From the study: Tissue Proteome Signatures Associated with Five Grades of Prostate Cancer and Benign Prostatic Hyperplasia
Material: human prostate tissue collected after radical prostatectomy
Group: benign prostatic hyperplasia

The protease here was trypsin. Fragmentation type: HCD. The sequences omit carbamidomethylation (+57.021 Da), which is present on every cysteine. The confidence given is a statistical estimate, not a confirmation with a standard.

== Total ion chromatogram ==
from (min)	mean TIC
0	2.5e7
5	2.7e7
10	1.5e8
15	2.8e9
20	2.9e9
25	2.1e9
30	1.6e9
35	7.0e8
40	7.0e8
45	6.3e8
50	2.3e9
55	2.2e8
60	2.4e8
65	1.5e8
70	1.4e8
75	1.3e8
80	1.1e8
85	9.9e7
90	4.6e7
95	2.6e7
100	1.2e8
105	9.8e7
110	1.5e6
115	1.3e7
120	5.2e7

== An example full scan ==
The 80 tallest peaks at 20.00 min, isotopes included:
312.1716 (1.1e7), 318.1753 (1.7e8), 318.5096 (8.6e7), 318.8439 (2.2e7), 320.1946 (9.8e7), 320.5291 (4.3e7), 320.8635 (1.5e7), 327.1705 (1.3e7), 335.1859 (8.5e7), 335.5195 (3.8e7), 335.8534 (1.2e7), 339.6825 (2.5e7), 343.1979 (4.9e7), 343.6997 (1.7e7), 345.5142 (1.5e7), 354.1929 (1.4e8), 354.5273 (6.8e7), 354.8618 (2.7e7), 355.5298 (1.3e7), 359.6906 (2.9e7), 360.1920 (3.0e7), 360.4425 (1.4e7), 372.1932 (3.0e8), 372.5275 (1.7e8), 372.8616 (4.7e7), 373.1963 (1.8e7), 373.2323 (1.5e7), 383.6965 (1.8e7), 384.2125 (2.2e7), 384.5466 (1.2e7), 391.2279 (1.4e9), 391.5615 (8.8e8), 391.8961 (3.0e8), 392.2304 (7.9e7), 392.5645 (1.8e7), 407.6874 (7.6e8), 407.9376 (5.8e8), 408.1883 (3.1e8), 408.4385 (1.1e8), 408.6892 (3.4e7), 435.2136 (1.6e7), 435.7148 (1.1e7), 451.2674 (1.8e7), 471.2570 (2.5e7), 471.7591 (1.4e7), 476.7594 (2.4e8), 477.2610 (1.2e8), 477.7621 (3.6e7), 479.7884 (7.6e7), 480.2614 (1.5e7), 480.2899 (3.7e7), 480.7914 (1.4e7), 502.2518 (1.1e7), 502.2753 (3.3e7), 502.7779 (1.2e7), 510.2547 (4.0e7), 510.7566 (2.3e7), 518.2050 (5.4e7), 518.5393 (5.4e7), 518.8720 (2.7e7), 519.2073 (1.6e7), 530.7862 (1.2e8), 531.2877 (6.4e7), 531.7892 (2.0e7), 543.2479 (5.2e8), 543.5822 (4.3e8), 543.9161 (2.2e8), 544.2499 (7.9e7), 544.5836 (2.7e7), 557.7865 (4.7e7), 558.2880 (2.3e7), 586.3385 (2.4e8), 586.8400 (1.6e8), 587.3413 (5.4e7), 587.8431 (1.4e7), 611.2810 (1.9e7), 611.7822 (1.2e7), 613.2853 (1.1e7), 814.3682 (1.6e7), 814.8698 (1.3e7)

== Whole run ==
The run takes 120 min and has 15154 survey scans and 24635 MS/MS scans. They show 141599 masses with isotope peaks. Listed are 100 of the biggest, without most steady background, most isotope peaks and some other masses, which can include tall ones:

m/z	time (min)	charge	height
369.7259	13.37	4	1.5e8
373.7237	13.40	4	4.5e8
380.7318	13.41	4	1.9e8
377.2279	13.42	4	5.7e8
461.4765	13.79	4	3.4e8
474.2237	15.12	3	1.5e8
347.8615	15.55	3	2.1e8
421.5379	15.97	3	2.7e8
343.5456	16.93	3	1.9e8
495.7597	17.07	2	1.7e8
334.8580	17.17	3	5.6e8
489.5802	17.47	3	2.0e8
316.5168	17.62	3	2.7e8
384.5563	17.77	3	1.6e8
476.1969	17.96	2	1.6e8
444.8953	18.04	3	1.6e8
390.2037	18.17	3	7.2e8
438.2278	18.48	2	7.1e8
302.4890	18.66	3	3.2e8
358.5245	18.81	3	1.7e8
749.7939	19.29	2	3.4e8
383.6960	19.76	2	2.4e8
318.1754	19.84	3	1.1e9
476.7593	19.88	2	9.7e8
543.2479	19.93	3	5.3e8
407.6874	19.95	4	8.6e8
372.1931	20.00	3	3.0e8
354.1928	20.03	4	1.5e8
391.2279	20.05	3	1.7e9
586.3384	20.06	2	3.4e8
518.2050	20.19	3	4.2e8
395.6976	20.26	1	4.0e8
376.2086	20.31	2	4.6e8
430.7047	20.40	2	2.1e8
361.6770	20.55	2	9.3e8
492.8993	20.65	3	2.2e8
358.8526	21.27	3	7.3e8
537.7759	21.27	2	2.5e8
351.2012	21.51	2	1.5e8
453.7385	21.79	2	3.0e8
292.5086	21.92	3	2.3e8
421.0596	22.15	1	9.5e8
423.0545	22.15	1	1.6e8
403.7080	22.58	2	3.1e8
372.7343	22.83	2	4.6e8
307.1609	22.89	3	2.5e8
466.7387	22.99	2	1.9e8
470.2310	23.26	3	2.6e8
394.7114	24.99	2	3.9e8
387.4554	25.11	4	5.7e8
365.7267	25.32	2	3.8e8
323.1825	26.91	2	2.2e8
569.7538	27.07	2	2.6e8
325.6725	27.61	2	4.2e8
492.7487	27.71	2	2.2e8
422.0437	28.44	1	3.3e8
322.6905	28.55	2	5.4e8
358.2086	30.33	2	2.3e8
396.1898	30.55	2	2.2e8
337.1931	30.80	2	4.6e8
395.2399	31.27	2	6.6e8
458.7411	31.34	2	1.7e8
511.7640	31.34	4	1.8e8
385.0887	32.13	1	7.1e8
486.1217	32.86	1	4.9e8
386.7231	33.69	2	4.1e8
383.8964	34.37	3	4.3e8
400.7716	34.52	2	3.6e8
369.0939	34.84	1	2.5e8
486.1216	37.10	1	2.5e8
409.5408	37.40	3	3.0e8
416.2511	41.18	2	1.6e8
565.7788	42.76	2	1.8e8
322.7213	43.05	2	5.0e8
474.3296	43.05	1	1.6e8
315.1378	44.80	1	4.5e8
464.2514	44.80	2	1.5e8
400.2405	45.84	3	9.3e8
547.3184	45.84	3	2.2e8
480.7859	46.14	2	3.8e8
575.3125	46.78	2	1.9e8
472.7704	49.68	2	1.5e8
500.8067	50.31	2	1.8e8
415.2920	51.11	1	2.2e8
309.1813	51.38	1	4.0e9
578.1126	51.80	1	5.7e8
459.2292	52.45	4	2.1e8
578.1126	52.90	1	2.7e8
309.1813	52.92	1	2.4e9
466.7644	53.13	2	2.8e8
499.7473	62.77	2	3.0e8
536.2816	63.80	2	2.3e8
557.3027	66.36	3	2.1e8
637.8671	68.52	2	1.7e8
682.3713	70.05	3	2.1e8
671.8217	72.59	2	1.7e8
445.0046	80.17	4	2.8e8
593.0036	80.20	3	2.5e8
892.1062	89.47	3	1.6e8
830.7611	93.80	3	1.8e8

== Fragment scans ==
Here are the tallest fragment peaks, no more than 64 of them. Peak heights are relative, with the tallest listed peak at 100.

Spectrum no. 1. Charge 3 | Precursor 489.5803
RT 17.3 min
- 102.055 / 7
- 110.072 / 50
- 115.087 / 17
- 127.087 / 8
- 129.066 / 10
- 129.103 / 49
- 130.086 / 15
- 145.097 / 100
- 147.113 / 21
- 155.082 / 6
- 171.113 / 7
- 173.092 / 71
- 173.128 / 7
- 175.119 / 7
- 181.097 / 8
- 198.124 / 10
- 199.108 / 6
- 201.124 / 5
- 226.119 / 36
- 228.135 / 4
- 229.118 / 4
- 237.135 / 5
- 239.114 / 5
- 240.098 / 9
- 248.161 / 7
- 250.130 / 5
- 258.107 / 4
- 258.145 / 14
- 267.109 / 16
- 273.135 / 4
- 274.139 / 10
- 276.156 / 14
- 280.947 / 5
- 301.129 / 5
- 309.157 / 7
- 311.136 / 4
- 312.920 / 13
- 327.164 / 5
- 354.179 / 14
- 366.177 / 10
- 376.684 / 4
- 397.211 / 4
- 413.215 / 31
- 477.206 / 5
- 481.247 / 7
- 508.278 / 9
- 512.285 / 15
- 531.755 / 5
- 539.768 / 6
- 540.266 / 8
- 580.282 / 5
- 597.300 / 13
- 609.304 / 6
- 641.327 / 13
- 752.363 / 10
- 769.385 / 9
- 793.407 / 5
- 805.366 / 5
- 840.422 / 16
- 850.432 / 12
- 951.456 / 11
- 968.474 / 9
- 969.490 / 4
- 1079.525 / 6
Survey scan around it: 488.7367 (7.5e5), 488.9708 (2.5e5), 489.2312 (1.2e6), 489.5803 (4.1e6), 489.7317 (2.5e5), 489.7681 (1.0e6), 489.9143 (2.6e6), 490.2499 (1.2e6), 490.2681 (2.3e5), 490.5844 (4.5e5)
Fragment matches: 147.113 [y1 +K], 276.156 [y2 +E], 413.215 [y3 +H], 512.285 [y4 +V], 641.327 [y5 +E], 769.385 [y6 +Q], 840.422 [y7 +A], 968.474 [y8 +Q], 597.300 [y10(2+) +PQ], 173.092 [b2 +TA], 274.139 [b3 +T], 129.103 [y1-H2O], 130.086 [y1-NH3], 258.145 [y2-H2O], 752.363 [y6-NH3], 376.684 [y6-NH3(2+)], 951.456 [y8-NH3], 539.768 [y9-H2O(2+)], 540.266 [y9-NH3(2+)], 155.082 [b2-H2O], 609.304 [b6-H2O], 145.097 [a2], 171.113 [internal TP-CO], 181.097 [internal TP-H2O], 198.124 [internal PQ-CO], 199.108 [internal TP], 201.124 [internal EV-CO], 226.119 [internal PQ], 229.118 [internal EV], 237.135 [internal VH], 239.114 [internal HE-CO], 240.098 [internal QE-H2O], 258.107 [internal QE], 267.109 [internal HE], 309.157 [internal TPQ-H2O], 327.164 [internal TPQ], 354.179 [internal PQQ], 366.177 [internal EVH], 102.055 [Imm-E], 110.072 [Imm-H]
Top hit: TATPQQAQEVHEK
ID confidence: near certain
Alternative assignments: none in contention

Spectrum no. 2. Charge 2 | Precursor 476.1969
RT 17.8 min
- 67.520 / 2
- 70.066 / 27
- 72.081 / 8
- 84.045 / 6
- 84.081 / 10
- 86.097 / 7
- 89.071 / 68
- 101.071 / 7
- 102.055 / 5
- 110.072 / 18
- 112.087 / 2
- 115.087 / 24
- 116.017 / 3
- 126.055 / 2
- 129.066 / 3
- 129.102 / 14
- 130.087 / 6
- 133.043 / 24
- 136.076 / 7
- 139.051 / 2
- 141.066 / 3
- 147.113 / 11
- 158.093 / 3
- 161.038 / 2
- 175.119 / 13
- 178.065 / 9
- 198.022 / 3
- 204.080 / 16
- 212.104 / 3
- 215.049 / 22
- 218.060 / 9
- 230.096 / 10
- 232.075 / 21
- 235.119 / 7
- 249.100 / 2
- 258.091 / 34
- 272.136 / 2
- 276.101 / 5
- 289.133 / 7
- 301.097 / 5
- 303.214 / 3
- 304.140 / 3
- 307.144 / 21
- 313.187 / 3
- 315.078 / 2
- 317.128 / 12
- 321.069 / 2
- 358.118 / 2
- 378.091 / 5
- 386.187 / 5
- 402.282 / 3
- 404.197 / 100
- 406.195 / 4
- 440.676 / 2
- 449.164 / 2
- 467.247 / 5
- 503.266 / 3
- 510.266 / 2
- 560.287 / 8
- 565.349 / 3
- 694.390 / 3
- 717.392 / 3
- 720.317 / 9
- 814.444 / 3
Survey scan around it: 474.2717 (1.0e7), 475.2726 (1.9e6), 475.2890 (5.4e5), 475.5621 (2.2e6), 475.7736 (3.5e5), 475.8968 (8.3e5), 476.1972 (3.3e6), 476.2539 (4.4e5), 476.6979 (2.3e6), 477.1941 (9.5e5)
Fragment matches: 147.113 [y1 +K], 307.144 [y2 +C], 404.197 [y3 +P], 503.266 [y4 +V], 560.287 [y5 +G], 720.317 [y6 +C], 440.676 [y7(2+) +C], 232.075 [b2 +AC], 129.102 [y1-H2O], 130.087 [y1-NH3], 289.133 [y2-H2O], 386.187 [y3-H2O], 272.136 [y5-NH3(2+)], 204.080 [a2], 317.128 [internal CGV], 378.091 [internal CCG], 70.066 [Imm-P], 72.081 [Imm-V], 84.081 [Imm-K-NH3], 133.043 [Imm-C(cam)]
Top hit: ACCGVPCK
ID confidence: near certain
Alternative assignments: none in contention

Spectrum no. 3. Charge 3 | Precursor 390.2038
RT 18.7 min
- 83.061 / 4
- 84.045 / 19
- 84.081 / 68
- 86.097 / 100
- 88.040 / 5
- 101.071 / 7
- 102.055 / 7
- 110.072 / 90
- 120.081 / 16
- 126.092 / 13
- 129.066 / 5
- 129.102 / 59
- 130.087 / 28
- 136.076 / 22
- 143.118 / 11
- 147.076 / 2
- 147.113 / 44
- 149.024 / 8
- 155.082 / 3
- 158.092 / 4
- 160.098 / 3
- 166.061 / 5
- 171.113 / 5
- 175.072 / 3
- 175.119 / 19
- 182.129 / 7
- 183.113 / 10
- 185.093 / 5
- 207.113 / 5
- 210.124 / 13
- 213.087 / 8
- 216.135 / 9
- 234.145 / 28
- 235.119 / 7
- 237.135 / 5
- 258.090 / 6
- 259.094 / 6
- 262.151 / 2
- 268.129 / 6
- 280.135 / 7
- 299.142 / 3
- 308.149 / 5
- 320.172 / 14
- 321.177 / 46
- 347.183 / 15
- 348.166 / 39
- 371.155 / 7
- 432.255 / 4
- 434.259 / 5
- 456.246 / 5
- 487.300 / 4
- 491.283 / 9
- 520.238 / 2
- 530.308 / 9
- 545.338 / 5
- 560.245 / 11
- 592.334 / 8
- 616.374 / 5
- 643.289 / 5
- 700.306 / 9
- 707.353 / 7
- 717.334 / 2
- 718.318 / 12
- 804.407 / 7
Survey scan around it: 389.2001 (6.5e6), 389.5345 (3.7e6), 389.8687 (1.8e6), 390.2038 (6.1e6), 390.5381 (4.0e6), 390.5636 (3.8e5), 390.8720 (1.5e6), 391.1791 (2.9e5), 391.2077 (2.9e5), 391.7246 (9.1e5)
Fragment matches: 147.113 [y1 +K], 234.145 [y2 +S], 321.177 [y3 +S], 434.259 [y4 +I], 491.283 [y5 +G], 592.334 [y6 +T], 707.353 [y7 +D], 804.407 [y8 +P], 129.102 [y1-H2O], 130.087 [y1-NH3], 216.135 [y2-H2O], 210.124 [b2-H2O], 347.183 [b3-H2O], 348.166 [b3-NH3], 560.245 [b5-NH3], 280.135 [b5-H2O(2+)], 717.334 [b7-H2O], 718.318 [b7-NH3], 101.071 [a1], 143.118 [internal GI-CO], 147.076 [internal SS-CO], 171.113 [internal GI], 175.072 [internal SS], 185.093 [internal PD-CO], 213.087 [internal PD], 235.119 [internal HP], 237.135 [internal VH], 371.155 [internal PDTG], 84.045 [Imm-Q-NH3], 84.081 [Imm-K-NH3], 86.097 [Imm-L/I], 88.040 [Imm-D], 110.072 [Imm-H]
Top hit: QVHPDTGISSK
ID confidence: near certain
Alternative assignments: none in contention

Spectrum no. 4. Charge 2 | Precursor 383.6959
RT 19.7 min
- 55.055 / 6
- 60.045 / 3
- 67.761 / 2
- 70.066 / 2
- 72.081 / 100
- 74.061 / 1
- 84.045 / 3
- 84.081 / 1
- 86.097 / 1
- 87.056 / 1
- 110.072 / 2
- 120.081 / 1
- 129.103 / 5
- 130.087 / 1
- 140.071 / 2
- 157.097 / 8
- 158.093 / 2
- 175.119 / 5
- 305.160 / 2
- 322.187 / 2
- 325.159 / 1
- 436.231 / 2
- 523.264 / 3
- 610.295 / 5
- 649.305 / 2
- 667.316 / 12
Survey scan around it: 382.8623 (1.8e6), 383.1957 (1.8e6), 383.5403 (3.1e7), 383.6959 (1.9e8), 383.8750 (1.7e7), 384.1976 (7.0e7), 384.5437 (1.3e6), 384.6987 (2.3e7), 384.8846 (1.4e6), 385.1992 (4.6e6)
Fragment matches: 175.119 [y1 +R], 322.187 [y2 +F], 436.231 [y3 +N], 523.264 [y4 +S], 610.295 [y5 +S], 667.316 [y6 +G], 157.097 [b2 +VG], 158.093 [y1-NH3], 305.160 [y2-NH3], 649.305 [y6-H2O], 325.159 [y6-H2O(2+)], 129.103 [a2], 60.045 [Imm-S], 72.081 [Imm-V], 87.056 [Imm-N], 120.081 [Imm-F]
Top hit: VGSSNFR
ID confidence: near certain
Alternative assignments: none in contention

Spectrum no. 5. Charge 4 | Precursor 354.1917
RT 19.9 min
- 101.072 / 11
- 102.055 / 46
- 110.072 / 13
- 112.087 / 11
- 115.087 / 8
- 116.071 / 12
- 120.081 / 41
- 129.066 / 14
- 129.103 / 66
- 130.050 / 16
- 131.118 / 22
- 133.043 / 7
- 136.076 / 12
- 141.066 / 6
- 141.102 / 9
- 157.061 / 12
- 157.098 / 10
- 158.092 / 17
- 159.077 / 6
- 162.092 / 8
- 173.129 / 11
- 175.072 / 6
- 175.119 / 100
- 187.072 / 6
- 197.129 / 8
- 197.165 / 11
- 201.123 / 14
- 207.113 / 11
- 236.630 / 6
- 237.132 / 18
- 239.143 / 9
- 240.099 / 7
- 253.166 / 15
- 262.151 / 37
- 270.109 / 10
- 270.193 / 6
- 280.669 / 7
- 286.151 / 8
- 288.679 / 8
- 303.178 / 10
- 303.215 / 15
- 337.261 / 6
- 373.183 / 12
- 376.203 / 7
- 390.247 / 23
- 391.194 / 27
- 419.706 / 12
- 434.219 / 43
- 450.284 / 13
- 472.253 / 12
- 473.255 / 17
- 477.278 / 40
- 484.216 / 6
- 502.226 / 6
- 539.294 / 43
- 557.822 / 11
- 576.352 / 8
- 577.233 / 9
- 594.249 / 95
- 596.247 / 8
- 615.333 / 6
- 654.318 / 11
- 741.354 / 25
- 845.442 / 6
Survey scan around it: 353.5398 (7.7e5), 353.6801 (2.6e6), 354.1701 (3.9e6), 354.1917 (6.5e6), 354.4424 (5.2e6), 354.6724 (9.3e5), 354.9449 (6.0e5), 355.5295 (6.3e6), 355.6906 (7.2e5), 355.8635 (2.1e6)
Fragment matches: 175.119 [y1 +R], 303.215 [y2 +K], 390.247 [y3 +S], 477.278 [y4 +S], 239.143 [y4(2+)], 576.352 [y5 +V], 288.679 [y5(2+)], 845.442 [y8 +PGD], 557.822 [y10(2+) +LR], 615.333 [y11(2+) +D], 419.706 [b8(2+)], 158.092 [y1-NH3], 157.098 [a2], 270.109 [internal PGD], 472.253 [internal SDLR], 112.087 [Imm-R-NH3]
Top hit: PSDLRPGDVSSKR
ID confidence: near certain
Alternative assignments: none in contention

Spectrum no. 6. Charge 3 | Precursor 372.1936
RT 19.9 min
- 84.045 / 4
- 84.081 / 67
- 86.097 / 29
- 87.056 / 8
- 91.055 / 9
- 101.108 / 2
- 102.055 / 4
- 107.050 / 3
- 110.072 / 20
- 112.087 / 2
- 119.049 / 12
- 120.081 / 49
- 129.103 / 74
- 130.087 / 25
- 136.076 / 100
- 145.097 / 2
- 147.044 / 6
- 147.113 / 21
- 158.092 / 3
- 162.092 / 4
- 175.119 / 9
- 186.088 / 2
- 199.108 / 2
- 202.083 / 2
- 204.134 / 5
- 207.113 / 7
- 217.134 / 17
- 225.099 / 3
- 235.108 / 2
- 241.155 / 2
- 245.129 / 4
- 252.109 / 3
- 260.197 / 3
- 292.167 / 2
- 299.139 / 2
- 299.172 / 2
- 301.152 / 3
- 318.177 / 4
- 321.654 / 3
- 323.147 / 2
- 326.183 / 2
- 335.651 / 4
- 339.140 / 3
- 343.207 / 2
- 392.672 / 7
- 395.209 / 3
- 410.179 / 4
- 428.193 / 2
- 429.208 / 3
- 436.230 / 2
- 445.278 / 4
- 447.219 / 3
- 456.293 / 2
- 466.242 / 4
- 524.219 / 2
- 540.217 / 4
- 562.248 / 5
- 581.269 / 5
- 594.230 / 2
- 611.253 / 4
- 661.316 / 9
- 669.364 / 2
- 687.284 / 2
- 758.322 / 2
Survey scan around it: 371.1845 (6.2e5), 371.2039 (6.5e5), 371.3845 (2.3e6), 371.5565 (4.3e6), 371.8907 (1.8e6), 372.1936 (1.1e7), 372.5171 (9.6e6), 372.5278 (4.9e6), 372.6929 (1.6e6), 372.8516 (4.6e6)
Fragment matches: 147.113 [y1 +K], 260.197 [y2 +L], 445.278 [y4 +NA], 669.364 [y6 +SH], 245.129 [b2 +PF], 335.651 [b6(2+)], 392.672 [b7(2+) +N], 428.193 [b8(2+) +A], 129.103 [y1-H2O], 130.087 [y1-NH3], 326.183 [y6-H2O(2+)], 217.134 [a2], 299.172 [internal NAL], 323.147 [internal HNA], 339.140 [internal NSH], 410.179 [internal SHNA], 436.230 [internal HNAL], 84.081 [Imm-K-NH3], 86.097 [Imm-L/I], 87.056 [Imm-N], 101.108 [Imm-K], 110.072 [Imm-H], 120.081 [Imm-F]
Top hit: PFSNSHNALK
ID confidence: near certain
Alternative assignments: none in contention

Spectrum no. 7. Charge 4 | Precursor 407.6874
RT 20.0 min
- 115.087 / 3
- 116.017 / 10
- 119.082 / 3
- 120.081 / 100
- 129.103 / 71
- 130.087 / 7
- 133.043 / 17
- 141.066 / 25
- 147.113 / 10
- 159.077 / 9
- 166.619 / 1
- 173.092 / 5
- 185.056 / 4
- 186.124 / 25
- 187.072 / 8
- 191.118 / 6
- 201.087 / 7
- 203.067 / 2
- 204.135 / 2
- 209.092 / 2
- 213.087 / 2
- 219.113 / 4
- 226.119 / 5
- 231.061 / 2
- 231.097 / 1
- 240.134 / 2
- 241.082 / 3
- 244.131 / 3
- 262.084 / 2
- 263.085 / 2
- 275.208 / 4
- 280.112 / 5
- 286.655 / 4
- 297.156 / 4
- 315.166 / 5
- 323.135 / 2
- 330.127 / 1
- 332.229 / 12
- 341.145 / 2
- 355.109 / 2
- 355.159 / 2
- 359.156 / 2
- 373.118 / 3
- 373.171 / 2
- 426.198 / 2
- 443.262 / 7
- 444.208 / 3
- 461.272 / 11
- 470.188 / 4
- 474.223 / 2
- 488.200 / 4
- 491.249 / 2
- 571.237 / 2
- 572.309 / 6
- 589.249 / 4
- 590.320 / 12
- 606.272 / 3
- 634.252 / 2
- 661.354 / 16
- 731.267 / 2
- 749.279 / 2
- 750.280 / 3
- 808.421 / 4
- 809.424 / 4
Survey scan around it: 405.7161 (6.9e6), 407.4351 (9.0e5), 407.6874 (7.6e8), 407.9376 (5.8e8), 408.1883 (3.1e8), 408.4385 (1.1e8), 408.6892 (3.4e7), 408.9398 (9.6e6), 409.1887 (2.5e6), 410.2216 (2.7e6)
Fragment matches: 147.113 [y1 +K], 275.208 [y2 +K], 332.229 [y3 +G], 166.619 [y3(2+)], 461.272 [y4 +E], 590.320 [y5 +E], 661.354 [y6 +A], 808.421 [y7 +F], 187.072 [b2 +AD], 129.103 [y1-H2O], 130.087 [y1-NH3], 443.262 [y4-H2O], 572.309 [y5-H2O], 286.655 [y5-H2O(2+)], 159.077 [a2], 173.092 [internal AE-CO], 186.124 [internal GK], 191.118 [internal FA-CO], 201.087 [internal AE], 203.067 [internal DD-CO], 213.087 [internal ET-H2O], 219.113 [internal FA], 231.061 [internal DD], 231.097 [internal ET], 244.131 [internal DK], 262.084 [internal TC], 297.156 [internal EGK-H2O], 315.166 [internal EGK], 330.127 [internal AEE], 355.159 [internal DKE-H2O], 359.156 [internal DDK], 373.171 [internal DKE], 444.208 [internal EEGK], 474.223 [internal DKET], 488.200 [internal DDKE], 120.081 [Imm-F], 133.043 [Imm-C(cam)], 809.424 [y7 iso1]
Top hit: ADDKETCFAEEGKK
ID confidence: near certain
Alternative assignments: none in contention

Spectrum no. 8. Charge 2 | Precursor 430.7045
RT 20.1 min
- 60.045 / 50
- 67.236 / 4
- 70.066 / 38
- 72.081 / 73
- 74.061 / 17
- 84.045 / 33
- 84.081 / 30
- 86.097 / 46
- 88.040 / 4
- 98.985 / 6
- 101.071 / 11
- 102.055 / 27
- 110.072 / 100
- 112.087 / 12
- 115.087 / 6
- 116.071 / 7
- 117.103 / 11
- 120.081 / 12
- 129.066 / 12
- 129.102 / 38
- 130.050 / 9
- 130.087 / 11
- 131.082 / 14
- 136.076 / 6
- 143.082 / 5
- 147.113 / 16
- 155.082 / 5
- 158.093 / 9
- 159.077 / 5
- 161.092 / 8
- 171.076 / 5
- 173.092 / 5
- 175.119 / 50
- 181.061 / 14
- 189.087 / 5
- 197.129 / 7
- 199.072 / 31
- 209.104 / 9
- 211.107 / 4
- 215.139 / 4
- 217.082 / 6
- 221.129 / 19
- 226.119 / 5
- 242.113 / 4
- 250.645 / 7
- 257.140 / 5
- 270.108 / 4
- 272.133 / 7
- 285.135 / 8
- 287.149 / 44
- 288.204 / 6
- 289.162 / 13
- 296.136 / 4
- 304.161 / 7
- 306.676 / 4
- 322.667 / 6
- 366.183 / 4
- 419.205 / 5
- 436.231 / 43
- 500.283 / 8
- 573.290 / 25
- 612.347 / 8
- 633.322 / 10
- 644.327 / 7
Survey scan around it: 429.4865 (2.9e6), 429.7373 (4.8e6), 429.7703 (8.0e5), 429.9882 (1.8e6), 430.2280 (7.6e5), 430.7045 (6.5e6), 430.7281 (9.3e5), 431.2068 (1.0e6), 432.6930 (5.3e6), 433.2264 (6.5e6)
Fragment matches: 175.119 [y1 +R], 289.162 [y2 +N], 436.231 [y3 +F], 573.290 [y4 +H], 287.149 [y4(2+)], 644.327 [y5 +A], 322.667 [y5(2+)], 366.183 [y6(2+) +S], 130.050 [b1 +[+42.0106]-S], 217.082 [b2 +S], 158.093 [y1-NH3], 272.133 [y2-NH3], 419.205 [y3-NH3], 199.072 [b2-H2O], 270.108 [b3-H2O], 102.055 [a1], 189.087 [a2], 296.136 [internal SAH], 60.045 [Imm-S], 110.072 [Imm-H], 112.087 [Imm-R-NH3], 120.081 [Imm-F]
Top hit: [+42.0106]-SSAHFNR
ID confidence: near certain
Alternative assignments: none in contention

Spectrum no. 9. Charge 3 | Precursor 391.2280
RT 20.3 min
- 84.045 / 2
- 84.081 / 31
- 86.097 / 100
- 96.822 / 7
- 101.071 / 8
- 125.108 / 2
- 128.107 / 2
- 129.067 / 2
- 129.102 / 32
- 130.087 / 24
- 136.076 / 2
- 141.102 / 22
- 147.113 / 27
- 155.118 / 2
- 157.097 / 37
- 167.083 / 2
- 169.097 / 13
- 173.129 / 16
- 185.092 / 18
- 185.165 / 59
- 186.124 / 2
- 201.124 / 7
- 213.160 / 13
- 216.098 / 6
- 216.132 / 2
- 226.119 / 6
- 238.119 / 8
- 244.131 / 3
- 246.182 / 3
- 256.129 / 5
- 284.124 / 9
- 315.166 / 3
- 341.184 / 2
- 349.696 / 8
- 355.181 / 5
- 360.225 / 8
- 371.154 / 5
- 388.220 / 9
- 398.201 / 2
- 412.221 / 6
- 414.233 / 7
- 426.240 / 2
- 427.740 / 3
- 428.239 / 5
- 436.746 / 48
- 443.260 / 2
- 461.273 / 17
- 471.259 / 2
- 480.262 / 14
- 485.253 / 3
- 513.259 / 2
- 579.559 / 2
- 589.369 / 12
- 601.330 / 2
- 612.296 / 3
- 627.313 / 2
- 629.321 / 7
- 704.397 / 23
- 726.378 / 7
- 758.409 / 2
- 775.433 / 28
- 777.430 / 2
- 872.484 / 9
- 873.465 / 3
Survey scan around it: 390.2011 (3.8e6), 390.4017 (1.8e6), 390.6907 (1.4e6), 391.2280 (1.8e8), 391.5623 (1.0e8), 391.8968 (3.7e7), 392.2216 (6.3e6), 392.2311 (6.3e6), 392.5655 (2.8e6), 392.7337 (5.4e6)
Fragment matches: 147.113 [y1 +K], 246.182 [y2 +V], 360.225 [y3 +N], 461.273 [y4 +T], 589.369 [y5 +K], 704.397 [y6 +D], 775.433 [y7 +A], 388.220 [y7(2+)], 872.484 [y8 +P], 436.746 [y8(2+)], 480.262 [y9(2+) +S], 213.160 [b2 +VL], 129.102 [y1-H2O], 130.087 [y1-NH3], 443.260 [y4-H2O], 758.409 [y7-NH3], 427.740 [y8-H2O(2+)], 471.259 [y9-H2O(2+)], 185.165 [a2], 141.102 [internal PA-CO], 157.097 [internal SP-CO], 167.083 [internal SP-H2O], 169.097 [internal PA], 173.129 [internal LS-CO], 185.092 [internal SP], 201.124 [internal LS], 216.098 [internal TN], 238.119 [internal SPA-H2O], 244.131 [internal DK], 256.129 [internal SPA], 284.124 [internal PAD], 315.166 [internal ADK], 371.154 [internal SPAD], 412.221 [internal PADK], 627.313 [internal PADKTN], 84.081 [Imm-K-NH3], 86.097 [Imm-L/I]
Top hit: VLSPADKTNVK
ID confidence: near certain
Alternative assignments: none in contention

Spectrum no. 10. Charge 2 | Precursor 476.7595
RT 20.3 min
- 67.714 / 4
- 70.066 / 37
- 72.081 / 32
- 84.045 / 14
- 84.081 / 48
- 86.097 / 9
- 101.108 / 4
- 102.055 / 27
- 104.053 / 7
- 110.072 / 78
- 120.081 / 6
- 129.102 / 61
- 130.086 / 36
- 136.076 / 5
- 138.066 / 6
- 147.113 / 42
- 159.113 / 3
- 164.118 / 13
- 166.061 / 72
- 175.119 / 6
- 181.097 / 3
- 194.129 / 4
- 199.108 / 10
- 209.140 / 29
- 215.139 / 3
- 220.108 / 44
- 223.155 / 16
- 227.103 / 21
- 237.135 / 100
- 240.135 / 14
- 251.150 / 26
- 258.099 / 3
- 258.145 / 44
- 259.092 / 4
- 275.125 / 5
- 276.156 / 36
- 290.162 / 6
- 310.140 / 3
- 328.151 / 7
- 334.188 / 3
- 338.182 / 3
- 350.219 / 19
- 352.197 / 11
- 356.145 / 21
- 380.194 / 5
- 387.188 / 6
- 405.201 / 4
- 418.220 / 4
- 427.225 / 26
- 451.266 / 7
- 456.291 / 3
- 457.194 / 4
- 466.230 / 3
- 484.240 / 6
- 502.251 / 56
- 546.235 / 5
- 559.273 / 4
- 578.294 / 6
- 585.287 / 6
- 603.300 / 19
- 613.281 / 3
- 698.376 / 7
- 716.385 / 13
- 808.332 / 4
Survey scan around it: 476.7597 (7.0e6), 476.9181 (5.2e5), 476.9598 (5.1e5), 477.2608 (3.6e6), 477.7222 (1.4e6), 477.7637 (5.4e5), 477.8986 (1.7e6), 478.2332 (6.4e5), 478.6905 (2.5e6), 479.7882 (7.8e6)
Fragment matches: 147.113 [y1 +K], 276.156 [y2 +E], 405.201 [y3 +E], 502.251 [y4 +P], 603.300 [y5 +T], 716.385 [y6 +L], 427.225 [y7(2+) +H], 237.135 [b2 +VH], 350.219 [b3 +L], 451.266 [b4 +T], 129.102 [y1-H2O], 130.086 [y1-NH3], 258.145 [y2-H2O], 387.188 [y3-H2O], 484.240 [y4-H2O], 585.287 [y5-H2O], 698.376 [y6-H2O], 418.220 [y7-H2O(2+)], 209.140 [a2], 181.097 [internal TP-H2O], 199.108 [internal TP], 215.139 [internal LT], 223.155 [internal HL-CO], 227.103 [internal PE], 251.150 [internal HL], 259.092 [internal EE], 310.140 [internal TPE-H2O], 328.151 [internal TPE], 334.188 [internal HLT-H2O], 352.197 [internal HLT], 356.145 [internal PEE], 457.194 [internal TPEE], 70.066 [Imm-P], 72.081 [Imm-V], 84.045 [Imm-E-H2O], 84.081 [Imm-K-NH3], 86.097 [Imm-L/I], 101.108 [Imm-K], 102.055 [Imm-E], 110.072 [Imm-H]
Top hit: VHLTPEEK
ID confidence: near certain
Alternative assignments: none in contention

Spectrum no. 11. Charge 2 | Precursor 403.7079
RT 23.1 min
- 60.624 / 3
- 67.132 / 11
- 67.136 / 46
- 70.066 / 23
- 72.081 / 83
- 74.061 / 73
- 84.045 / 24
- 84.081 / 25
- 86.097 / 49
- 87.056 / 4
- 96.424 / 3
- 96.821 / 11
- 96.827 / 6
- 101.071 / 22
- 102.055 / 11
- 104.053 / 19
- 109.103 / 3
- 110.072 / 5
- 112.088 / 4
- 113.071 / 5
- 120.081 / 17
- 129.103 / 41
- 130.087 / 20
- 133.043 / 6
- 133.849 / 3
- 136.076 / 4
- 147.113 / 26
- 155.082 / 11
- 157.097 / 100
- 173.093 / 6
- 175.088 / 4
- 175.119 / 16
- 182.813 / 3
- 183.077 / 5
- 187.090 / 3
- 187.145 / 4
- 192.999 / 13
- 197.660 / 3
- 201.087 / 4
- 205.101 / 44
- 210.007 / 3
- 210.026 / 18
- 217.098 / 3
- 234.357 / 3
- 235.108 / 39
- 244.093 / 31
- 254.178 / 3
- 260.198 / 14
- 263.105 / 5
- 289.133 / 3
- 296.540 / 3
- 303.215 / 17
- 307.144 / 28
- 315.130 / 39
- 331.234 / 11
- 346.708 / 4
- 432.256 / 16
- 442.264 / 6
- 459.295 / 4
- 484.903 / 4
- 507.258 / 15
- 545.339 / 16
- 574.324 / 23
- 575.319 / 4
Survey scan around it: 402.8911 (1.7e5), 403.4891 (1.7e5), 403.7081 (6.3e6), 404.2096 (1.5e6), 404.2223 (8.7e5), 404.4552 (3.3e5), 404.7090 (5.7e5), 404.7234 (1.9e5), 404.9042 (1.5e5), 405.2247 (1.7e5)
Fragment matches: 147.113 [y1 +K], 260.198 [y2 +L], 331.234 [y3 +A], 459.295 [y4 +Q], 574.324 [y5 +D], 129.103 [y1-H2O], 130.087 [y1-NH3], 442.264 [y4-NH3], 74.061 [a1], 205.101 [a2], 315.130 [internal DQA], 84.045 [Imm-Q-NH3], 84.081 [Imm-K-NH3], 86.097 [Imm-L/I], 101.071 [Imm-Q], 104.053 [Imm-M]
Top hit: TMDQALK
ID confidence: near certain
Alternative assignments: none in contention

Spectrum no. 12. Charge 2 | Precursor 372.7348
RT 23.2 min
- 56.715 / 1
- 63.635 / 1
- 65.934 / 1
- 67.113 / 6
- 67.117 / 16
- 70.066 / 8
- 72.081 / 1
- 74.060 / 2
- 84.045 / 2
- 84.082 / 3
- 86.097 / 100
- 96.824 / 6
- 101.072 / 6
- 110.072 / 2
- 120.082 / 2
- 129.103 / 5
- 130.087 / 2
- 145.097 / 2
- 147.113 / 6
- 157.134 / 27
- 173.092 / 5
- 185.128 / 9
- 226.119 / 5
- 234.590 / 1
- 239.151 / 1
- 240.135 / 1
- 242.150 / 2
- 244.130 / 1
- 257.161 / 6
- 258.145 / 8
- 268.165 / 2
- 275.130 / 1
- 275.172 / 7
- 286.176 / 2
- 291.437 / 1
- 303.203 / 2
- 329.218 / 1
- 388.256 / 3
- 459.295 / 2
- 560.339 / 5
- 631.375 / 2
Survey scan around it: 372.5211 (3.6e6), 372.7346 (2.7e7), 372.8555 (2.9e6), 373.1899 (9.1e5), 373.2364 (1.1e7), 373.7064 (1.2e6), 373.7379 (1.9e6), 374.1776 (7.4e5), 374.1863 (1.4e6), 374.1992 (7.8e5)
Fragment matches: 147.113 [y1 +K], 275.172 [y2 +Q], 388.256 [y3 +L], 459.295 [y4 +A], 560.339 [y5 +T], 631.375 [y6 +A], 185.128 [b2 +LA], 286.176 [b3 +T], 129.103 [y1-H2O], 130.087 [y1-NH3], 257.161 [y2-H2O], 258.145 [y2-NH3], 268.165 [b3-H2O], 157.134 [a2], 145.097 [internal AT-CO], 173.092 [internal AT], 226.119 [internal ATA-H2O], 242.150 [internal LQ], 244.130 [internal ATA], 74.060 [Imm-T], 84.045 [Imm-Q-NH3], 84.082 [Imm-K-NH3], 86.097 [Imm-L/I], 101.072 [Imm-Q]
Top hit: LATALQK
ID confidence: near certain
Alternative assignments: none in contention

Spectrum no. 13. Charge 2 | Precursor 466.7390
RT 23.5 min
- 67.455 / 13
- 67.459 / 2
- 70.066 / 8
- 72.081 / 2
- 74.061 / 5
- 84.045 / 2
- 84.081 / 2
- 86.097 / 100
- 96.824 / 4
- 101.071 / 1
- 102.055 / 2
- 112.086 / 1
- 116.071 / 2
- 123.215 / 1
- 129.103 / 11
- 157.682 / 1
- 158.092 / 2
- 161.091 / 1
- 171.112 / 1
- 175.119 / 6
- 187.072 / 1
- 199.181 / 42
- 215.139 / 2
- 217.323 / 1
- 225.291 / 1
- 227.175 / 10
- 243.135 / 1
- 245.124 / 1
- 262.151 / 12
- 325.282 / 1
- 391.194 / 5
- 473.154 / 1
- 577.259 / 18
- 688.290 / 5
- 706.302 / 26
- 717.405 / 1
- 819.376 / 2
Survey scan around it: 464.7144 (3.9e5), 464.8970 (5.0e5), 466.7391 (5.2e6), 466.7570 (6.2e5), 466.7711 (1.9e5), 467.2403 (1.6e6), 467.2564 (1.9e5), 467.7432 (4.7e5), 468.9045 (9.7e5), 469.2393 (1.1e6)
Fragment matches: 175.119 [y1 +R], 262.151 [y2 +S], 391.194 [y3 +E], 577.259 [y5 +GE], 706.302 [y6 +E], 819.376 [y7 +L], 227.175 [b2 +LL], 158.092 [y1-NH3], 245.124 [y2-NH3], 688.290 [y6-H2O], 199.181 [a2], 187.072 [internal EG], 215.139 [internal LE-CO], 243.135 [internal LE], 84.045 [Imm-E-H2O], 86.097 [Imm-L/I], 102.055 [Imm-E], 112.086 [Imm-R-NH3]
Top hit: LLEGEESR
ID confidence: near certain
Alternative assignments: none in contention

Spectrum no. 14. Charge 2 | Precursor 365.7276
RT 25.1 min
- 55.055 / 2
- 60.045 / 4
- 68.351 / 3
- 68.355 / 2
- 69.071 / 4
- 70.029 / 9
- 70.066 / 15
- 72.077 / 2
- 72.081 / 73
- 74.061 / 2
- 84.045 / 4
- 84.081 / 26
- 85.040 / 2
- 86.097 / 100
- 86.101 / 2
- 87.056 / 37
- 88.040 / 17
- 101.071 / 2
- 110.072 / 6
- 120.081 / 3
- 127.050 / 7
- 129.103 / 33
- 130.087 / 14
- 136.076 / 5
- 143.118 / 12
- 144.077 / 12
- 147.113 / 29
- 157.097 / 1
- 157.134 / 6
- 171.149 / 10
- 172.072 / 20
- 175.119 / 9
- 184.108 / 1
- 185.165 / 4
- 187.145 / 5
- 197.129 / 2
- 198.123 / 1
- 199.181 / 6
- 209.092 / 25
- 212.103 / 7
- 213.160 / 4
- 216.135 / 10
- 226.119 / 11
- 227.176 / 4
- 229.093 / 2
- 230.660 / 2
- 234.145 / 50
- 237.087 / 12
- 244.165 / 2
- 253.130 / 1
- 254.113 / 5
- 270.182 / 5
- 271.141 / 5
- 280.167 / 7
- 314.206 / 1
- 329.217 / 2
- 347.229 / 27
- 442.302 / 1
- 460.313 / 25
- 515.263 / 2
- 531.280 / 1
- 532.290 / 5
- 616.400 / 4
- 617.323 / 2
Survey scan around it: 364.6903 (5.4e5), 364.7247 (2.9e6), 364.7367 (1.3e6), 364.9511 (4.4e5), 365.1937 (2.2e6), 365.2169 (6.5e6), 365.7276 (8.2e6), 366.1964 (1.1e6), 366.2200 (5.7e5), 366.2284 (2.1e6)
Fragment matches: 147.113 [y1 +K], 234.145 [y2 +S], 347.229 [y3 +L], 460.313 [y4 +I], 230.660 [y4(2+)], 616.400 [y6 +GV], 172.072 [b2 +NG], 271.141 [b3 +V], 129.103 [y1-H2O], 130.087 [y1-NH3], 216.135 [y2-H2O], 329.217 [y3-H2O], 442.302 [y4-H2O], 253.130 [b3-H2O], 254.113 [b3-NH3], 87.056 [a1], 144.077 [a2], 157.097 [internal GV], 185.165 [internal VI-CO], 199.181 [internal IL-CO], 213.160 [internal VI], 227.176 [internal IL], 270.182 [internal GVI], 314.206 [internal ILS], 60.045 [Imm-S], 72.081 [Imm-V], 84.081 [Imm-K-NH3], 86.097 [Imm-L/I]
Top hit: NGVILSK
ID confidence: near certain
Alternative assignments: none in contention

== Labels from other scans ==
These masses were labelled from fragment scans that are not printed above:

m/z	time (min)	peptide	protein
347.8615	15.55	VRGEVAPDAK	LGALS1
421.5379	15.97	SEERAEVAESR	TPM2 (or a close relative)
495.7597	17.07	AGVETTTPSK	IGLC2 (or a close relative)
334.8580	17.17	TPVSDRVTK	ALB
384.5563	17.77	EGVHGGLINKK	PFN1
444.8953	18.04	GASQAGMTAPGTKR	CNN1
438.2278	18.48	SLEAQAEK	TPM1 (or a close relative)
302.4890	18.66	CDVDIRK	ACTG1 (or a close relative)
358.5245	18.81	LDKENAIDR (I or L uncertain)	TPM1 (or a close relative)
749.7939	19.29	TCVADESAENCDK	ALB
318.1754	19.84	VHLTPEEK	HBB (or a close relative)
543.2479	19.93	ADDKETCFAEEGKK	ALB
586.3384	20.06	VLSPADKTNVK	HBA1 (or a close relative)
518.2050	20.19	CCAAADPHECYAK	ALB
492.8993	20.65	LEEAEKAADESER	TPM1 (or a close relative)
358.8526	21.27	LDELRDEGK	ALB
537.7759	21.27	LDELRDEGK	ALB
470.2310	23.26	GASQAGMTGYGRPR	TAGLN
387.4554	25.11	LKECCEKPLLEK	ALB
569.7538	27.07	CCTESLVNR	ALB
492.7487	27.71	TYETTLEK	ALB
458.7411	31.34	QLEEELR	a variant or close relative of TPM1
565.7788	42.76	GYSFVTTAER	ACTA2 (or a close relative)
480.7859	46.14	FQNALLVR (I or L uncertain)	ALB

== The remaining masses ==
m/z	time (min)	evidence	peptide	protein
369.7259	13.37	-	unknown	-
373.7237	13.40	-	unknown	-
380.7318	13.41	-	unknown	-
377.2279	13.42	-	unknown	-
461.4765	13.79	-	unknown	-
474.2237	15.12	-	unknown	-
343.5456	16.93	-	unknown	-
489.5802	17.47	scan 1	TATPQQAQEVHEK	TPI1
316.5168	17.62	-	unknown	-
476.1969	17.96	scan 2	ACCGVPCK	COL6A3
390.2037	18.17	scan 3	QVHPDTGISSK	H2BC12L (or a close relative)
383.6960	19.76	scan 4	VGSSNFR	KRT8 (or a close relative)
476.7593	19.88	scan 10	VHLTPEEK	HBB (or a close relative)
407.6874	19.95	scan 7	ADDKETCFAEEGKK	ALB
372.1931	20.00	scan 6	PFSNSHNALK	CKB
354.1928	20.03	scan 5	PSDLRPGDVSSKR	CALD1
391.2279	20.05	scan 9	VLSPADKTNVK	HBA1 (or a close relative)
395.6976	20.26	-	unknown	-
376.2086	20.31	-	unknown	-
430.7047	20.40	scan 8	[+42.0106]-SSAHFNR	CNN1
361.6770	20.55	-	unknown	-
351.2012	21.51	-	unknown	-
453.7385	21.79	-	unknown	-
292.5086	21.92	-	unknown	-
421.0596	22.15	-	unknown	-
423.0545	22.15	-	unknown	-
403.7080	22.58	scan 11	TMDQALK	TPM2 (or a close relative)
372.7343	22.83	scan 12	LATALQK	TPM1 (or a close relative)
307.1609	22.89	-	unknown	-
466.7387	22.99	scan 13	LLEGEESR	DES (or a close relative)
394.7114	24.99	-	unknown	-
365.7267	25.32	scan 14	NGVILSK	TAGLN
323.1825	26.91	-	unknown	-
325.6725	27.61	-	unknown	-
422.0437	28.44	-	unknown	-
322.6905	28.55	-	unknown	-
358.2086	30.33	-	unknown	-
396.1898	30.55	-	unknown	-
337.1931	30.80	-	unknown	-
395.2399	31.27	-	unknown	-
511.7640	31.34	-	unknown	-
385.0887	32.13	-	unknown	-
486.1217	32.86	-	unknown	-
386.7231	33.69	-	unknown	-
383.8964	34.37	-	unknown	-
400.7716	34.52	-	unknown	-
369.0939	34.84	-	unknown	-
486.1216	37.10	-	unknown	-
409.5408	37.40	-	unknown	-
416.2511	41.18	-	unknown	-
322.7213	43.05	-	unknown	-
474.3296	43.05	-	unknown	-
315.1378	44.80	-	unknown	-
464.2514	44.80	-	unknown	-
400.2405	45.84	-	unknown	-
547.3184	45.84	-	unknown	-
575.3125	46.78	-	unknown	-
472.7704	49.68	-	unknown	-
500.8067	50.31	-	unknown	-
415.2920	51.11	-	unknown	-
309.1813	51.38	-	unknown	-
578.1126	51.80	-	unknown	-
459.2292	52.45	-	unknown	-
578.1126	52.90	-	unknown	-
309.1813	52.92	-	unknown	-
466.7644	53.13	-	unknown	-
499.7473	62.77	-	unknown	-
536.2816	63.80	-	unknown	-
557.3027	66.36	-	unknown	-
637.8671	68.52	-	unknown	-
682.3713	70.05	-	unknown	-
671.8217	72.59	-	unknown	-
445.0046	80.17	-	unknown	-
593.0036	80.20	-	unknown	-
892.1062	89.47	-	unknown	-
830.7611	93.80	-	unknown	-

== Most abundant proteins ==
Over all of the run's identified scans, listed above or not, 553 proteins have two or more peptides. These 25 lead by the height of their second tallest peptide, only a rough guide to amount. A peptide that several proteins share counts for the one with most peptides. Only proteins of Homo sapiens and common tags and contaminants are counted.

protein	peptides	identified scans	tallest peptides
Actin, aortic smooth muscle (ACTA2, P62736) (or a close relative)	28	63	1.2e9 6.9e8 6.1e8
Albumin (ALB, P02768)	55	100	8.6e8 5.7e8 5.6e8
Tropomyosin alpha-1 chain (TPM1, P09493)	33	46	7.1e8 4.6e8 2.3e8
Histone H2B type F-S (H2BC12L, P57053)	5	11	7.2e8 4.6e8 7.9e6
Hemoglobin subunit alpha (HBA1, P69905)	13	29	1.7e9 2.9e8 9.8e7
Isoform 2 of Tropomyosin beta chain (TPM2, P07951-2) (or a close relative)	2	5	3.1e8 2.7e8
Transgelin (TAGLN, Q01995)	24	37	3.8e8 2.6e8 1.4e8
Hemoglobin subunit beta (HBB, P68871)	17	27	1.1e9 2.5e8 1.4e8
Keratin, type II cytoskeletal 8 (KRT8, P05787)	16	20	2.4e8 1.9e8 1.6e8
Calponin-1 (CNN1, P51911)	15	21	2.1e8 1.6e8 3.2e7
Desmin (DES, P17661)	35	49	1.9e8 1.5e8 1.3e8
Collagen alpha-2(I) chain (COL1A2, P08123)	14	21	1.4e8 1.3e8 9.0e7
Collagen alpha-3(VI) chain (COL6A3, P12111)	57	65	1.6e8 1.2e8 6.6e7
Tropomyosin beta chain (TPM2, P07951)	13	20	1.4e8 1.1e8 9.2e7
Vimentin (VIM, P08670)	25	32	1.1e8 1.0e8 8.5e7
Prostate-specific antigen (KLK3, P07288)	12	17	1.2e8 1.0e8 3.7e7
Actin, cytoplasmic 2 (ACTG1, P63261)	9	14	3.2e8 1.0e8 3.4e7
Histone H4 (H4C1, P62805)	6	13	9.5e7 8.0e7 2.2e7
Creatine kinase B-type (CKB, P12277)	13	23	3.0e8 7.7e7 1.6e7
Filamin-A (FLNA, P21333)	39	50	1.1e8 7.6e7 7.2e7
Caldesmon (CALD1, Q05682)	24	31	1.5e8 6.1e7 4.4e7
Isocitrate dehydrogenase [NADP] cytoplasmic (IDH1, O75874)	8	11	6.5e7 5.7e7 1.4e7
Heterogeneous nuclear ribonucleoproteins A2/B1 (HNRNPA2B1, P22626)	10	19	1.0e8 5.0e7 4.7e7
Prelamin-A/C (LMNA, P02545)	13	15	5.3e7 4.9e7 2.4e7
Collagen alpha-2(VI) chain (COL6A2, P12110)	11	14	8.1e7 4.9e7 2.8e7

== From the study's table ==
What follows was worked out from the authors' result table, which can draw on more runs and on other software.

# Human prostate cancer tissue versus benign prostatic hyperplasia: proteome differences

Fresh prostate tissues from radical prostatectomy were profiled by label-free LC-MS/MS. Tumours spanning all five Gleason-based grade groups are pooled here and compared with tissue from benign prostatic hyperplasia, a non-malignant enlargement of the gland dominated by fibromuscular stroma.

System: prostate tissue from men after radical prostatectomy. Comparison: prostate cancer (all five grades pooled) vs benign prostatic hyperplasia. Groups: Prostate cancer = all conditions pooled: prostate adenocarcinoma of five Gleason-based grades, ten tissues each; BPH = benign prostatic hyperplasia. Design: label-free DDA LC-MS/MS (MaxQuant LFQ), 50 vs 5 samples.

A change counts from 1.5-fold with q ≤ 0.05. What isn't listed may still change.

Of 713 proteins tested, 50 were higher and 83 lower in “Prostate cancer” than in “BPH”.

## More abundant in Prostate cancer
gene,protein_name,fold,replicates_agreeing,q
FASN,Fatty acid synthase,11×,49/50,6e-05
CLTC,Clathrin heavy chain 1,6.6×,49/50,3e-06
LDHA,L-lactate dehydrogenase A chain,3.7×,50/50,1e-07
UBE2N/UBE2NL,Ubiquitin-conjugating enzyme E2 N,3.4×,48/48,2e-07
POSTN,Periostin,3×,47/50,0.008
HSPE1,"10 kDa heat shock protein, mitochondrial",2.9×,48/49,0.001
BCAM,Basal cell adhesion molecule,2.8×,49/50,0.0004
GLO1,Lactoylglutathione lyase,2.6×,46/49,0.007
PTMA,Prothymosin alpha,2.5×,49/50,0.008
COX4I1,"Cytochrome c oxidase subunit 4 isoform 1, mitochondrial",2.4×,49/50,0.0004
AK2,"Adenylate kinase 2, mitochondrial",2.3×,49/50,0.0005
PDIA4,Protein disulfide-isomerase A4,2.2×,49/50,0.003
GOT2,"Aspartate aminotransferase, mitochondrial",2.2×,48/48,0.0003
ATP5F1B,"ATP synthase F(1) complex subunit beta, mitochondrial",2.2×,50/50,2e-07
NANS,N-acetylneuraminate-9-phosphate synthase,2.2×,47/50,0.008
LCP1,Plastin-2,2.1×,49/50,0.0004
KRT18,"Keratin, type I cytoskeletal 18",2×,47/50,0.03
RAB1A,Ras-related protein Rab-1A,2×,50/50,6e-05
UQCRC1,"Cytochrome b-c1 complex subunit 1, mitochondrial",2×,43/46,0.05
S100A10,Protein S100-A10,1.9×,36/36,0.02
CNDP2,Cytosolic non-specific dipeptidase,1.9×,47/50,0.003
HSPA9,"Stress-70 protein, mitochondrial",1.9×,48/50,0.003
SRSF1,Serine/arginine-rich splicing factor 1,1.9×,49/50,0.005
PRDX6,Peroxiredoxin-6,1.9×,46/50,0.009
PSAP,Prosaposin,1.9×,48/50,0.003
PLEC,Plectin,1.8×,48/50,0.0005
RHOA,Transforming protein RhoA,1.8×,48/50,0.0004
ALDH6A1,"Methylmalonate-semialdehyde/malonate-semialdehyde dehydrogenase [acylating], mitochondrial",1.8×,46/50,0.008
DDT/DDTL,D-dopachrome decarboxylase,1.8×,46/50,0.02
TBCA,Tubulin-specific chaperone A,1.8×,47/48,0.007
PCBP1,Poly(rC)-binding protein 1,1.8×,50/50,0.0006
EPRS1,Bifunctional glutamate/proline--tRNA ligase,1.7×,47/47,0.02
ACTN1,Alpha-actinin-1,1.7×,47/50,0.01
MYO1C,Unconventional myosin-Ic,1.7×,45/50,0.04
P4HB,Protein disulfide-isomerase,1.7×,50/50,0.0002
PA2G4,Proliferation-associated protein 2G4,1.7×,48/48,0.003
PRDX5,"Peroxiredoxin-5, mitochondrial",1.7×,48/50,0.004
DYNC1H1,Cytoplasmic dynein 1 heavy chain 1,1.7×,45/49,0.01
ATP5PO,"ATP synthase peripheral stalk subunit OSCP, mitochondrial",1.7×,48/50,0.01
PDLIM5,PDZ and LIM domain protein 5,1.7×,48/50,0.05
SPTBN1,"Spectrin beta chain, non-erythrocytic 1",1.6×,50/50,0.0003
KRT8,"Keratin, type II cytoskeletal 8",1.6×,46/50,0.02
TUFM,"Elongation factor Tu, mitochondrial",1.6×,48/50,0.004
GPI,Glucose-6-phosphate isomerase,1.6×,48/50,0.04
NME2/NME2P1,Nucleoside diphosphate kinase B,1.6×,50/50,0.0006
XRCC5,X-ray repair cross-complementing protein 5,1.6×,47/50,0.03
HSPA5,Endoplasmic reticulum chaperone BiP,1.6×,49/50,0.003
CCT7,T-complex protein 1 subunit eta,1.6×,46/48,0.008
RRBP1,Ribosome-binding protein 1,1.6×,48/50,0.03
RPS3,Small ribosomal subunit protein uS3,1.5×,46/50,0.02

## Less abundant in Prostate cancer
gene_name,protein,fold,replicates_agreeing,q
COL1A1,Collagen alpha-1(I) chain,15×,41/41,2e-07
S100A4,Protein S100-A4,6.7×,43/43,1e-05
COL1A2,Collagen alpha-2(I) chain,6.6×,50/50,4e-08
HNRNPA0,Heterogeneous nuclear ribonucleoprotein A0,5.2×,8/8,0.0001
RPS15,Small ribosomal subunit protein uS19,5.1×,3/3,0.003
OLFML1,Olfactomedin-like protein 1,5×,46/46,7e-07
SRSF2,Serine/arginine-rich splicing factor 2,5×,40/43,0.002
H4C1,Histone H4,4.2×,50/50,3e-06
APOH,Beta-2-glycoprotein 1,4.1×,46/47,6e-05
SERPINB6,Serpin B6,3.9×,9/9,0.007
CNN1,Calponin-1,3.8×,50/50,8e-06
DCN,Decorin,3.8×,50/50,1e-07
SMOC1,SPARC-related modular calcium-binding protein 1,3.7×,5/5,0.003
RPL12,Large ribosomal subunit protein uL11,3.5×,32/32,0.001
CALM3/CALM2/CALM1,Calmodulin-3,3.5×,49/49,2e-06
OLFML3,Olfactomedin-like protein 3,3.4×,18/18,0.0004
DBNL,Drebrin-like protein,3.3×,33/33,1e-06
SERPINC1,Antithrombin-III,3.2×,33/33,3e-05
PSMA2,Proteasome subunit alpha type-2,3.1×,37/38,0.0002
HBA1,Hemoglobin subunit alpha,2.9×,49/50,0.002
TOLLIP,Toll-interacting protein,2.8×,20/20,0.001
PLG,Plasminogen,2.8×,48/49,0.0005
PRCP,Lysosomal Pro-X carboxypeptidase,2.7×,28/32,0.03
MAP4,Microtubule-associated protein 4,2.6×,49/49,1e-05
ARPC1A,Actin-related protein 2/3 complex subunit 1A,2.5×,24/24,0.01
NES,Nestin,2.5×,29/31,0.003
PGAM1,Phosphoglycerate mutase 1,2.5×,50/50,2e-06
S100A6,Protein S100-A6,2.4×,46/49,0.02
SEPTIN2,Septin-2,2.4×,50/50,0.002
CAVIN1,Caveolae-associated protein 1,2.4×,41/42,0.002
TIMP1,Metalloproteinase inhibitor 1,2.4×,32/36,0.04
RPS19,Small ribosomal subunit protein eS19,2.3×,50/50,0.0001
MDH1,"Malate dehydrogenase, cytoplasmic",2.3×,49/50,0.0004
HBB,Hemoglobin subunit beta,2.3×,49/50,0.01
CFB,Complement factor B,2.3×,47/49,0.002
FGA,Fibrinogen alpha chain,2.2×,48/50,0.008
GNB2/GNB4,Guanine nucleotide-binding protein G(I)/G(S)/G(T) subunit beta-2,2.2×,49/50,6e-05
COL4A2,Collagen alpha-2(IV) chain,2.1×,6/6,0.02
RPS3A,Small ribosomal subunit protein eS1,2.1×,48/48,0.004
RPS28,Small ribosomal subunit protein eS28,2.1×,17/19,0.03
RTRAF,"RNA transcription, translation and transport factor protein",2.1×,41/43,0.02
LGALS1,Galectin-1,2.1×,48/50,0.009
COL14A1,Collagen alpha-1(XIV) chain,2×,49/50,0.0007
CPPED1,Serine/threonine-protein phosphatase CPPED1,2×,11/11,0.003
RBMX,"RNA-binding motif protein, X chromosome",2×,47/50,0.03
SMTN,Smoothelin,2×,48/49,0.006
FBN1,Fibrillin-1,2×,46/48,0.02
LGALS3BP,Galectin-3-binding protein,2×,46/50,0.04
CAPG,Macrophage-capping protein,1.9×,45/48,0.05
GLOD4,Glyoxalase domain-containing protein 4,1.9×,50/50,1e-05
CAVIN3,Caveolae-associated protein 3,1.9×,48/48,7e-05
PRKAR2B,cAMP-dependent protein kinase type II-beta regulatory subunit,1.9×,13/14,0.007
C7,Complement component C7,1.9×,34/39,0.05
PDLIM1,PDZ and LIM domain protein 1,1.9×,29/30,0.0009
CLU,Clusterin,1.9×,45/48,0.04
TUBB,Tubulin beta chain,1.9×,47/50,0.002
RPS10,Small ribosomal subunit protein eS10,1.9×,45/46,0.005
SORBS2,Sorbin and SH3 domain-containing protein 2,1.9×,18/20,0.05
DSTN,Destrin,1.8×,49/50,0.001
HSPB7,Heat shock protein beta-7,1.8×,19/21,0.05
ANXA7,Annexin A7,1.8×,50/50,0.0002
CES1,Liver carboxylesterase 1,1.8×,26/28,0.03
RPS17,Small ribosomal subunit protein eS17,1.8×,43/44,0.01
HMGB1/HMGB1P1,High mobility group protein B1,1.8×,47/50,0.008
PALLD,Palladin,1.8×,48/50,0.02
CRYAB,Alpha-crystallin B chain,1.8×,47/49,0.003
PPP1R7,Protein phosphatase 1 regulatory subunit 7,1.7×,30/31,0.01
H3-3A/H3-4,Histone H3.3,1.7×,41/47,0.04
RSU1,Ras suppressor protein 1,1.7×,48/50,0.009
FSCN1,Fascin,1.7×,19/19,0.003
PPP1R12A,Protein phosphatase 1 regulatory subunit 12A,1.7×,49/49,0.003
HNRNPR,Heterogeneous nuclear ribonucleoprotein R,1.7×,42/47,0.02
RPL30,Large ribosomal subunit protein eL30,1.7×,25/26,0.03
IDH3A,"Isocitrate dehydrogenase [NAD] subunit alpha, mitochondrial",1.7×,46/47,0.01
PRKAR1A,cAMP-dependent protein kinase type I-alpha regulatory subunit,1.7×,31/31,0.005
DPYSL3,Dihydropyrimidinase-related protein 3,1.7×,50/50,0.008
ALB,Albumin,1.6×,49/50,0.03
ACTR1A,Alpha-centractin,1.6×,43/45,0.009
SEPTIN7,Septin-7,1.6×,50/50,0.0003
RALY,RNA-binding protein Raly,1.6×,45/49,0.01
HSPB6,Heat shock protein beta-6,1.5×,45/50,0.03
LASP1,LIM and SH3 domain protein 1,1.5×,48/50,0.02
GAPDH,Glyceraldehyde-3-phosphate dehydrogenase,1.5×,50/50,0.003

Fatty acid synthase, a well-known marker of prostate cancer, is strongly higher in tumours, along with lactate dehydrogenase A and several mitochondrial respiratory and chaperone proteins. Collagen I, decorin, calponin-1 and other stromal proteins are lower, which likely reflects a larger share of epithelium in tumour tissue rather than changes within individual cells. Haemoglobin and plasma proteins such as plasminogen and antithrombin-III are also lower, so differences in blood content between samples contribute.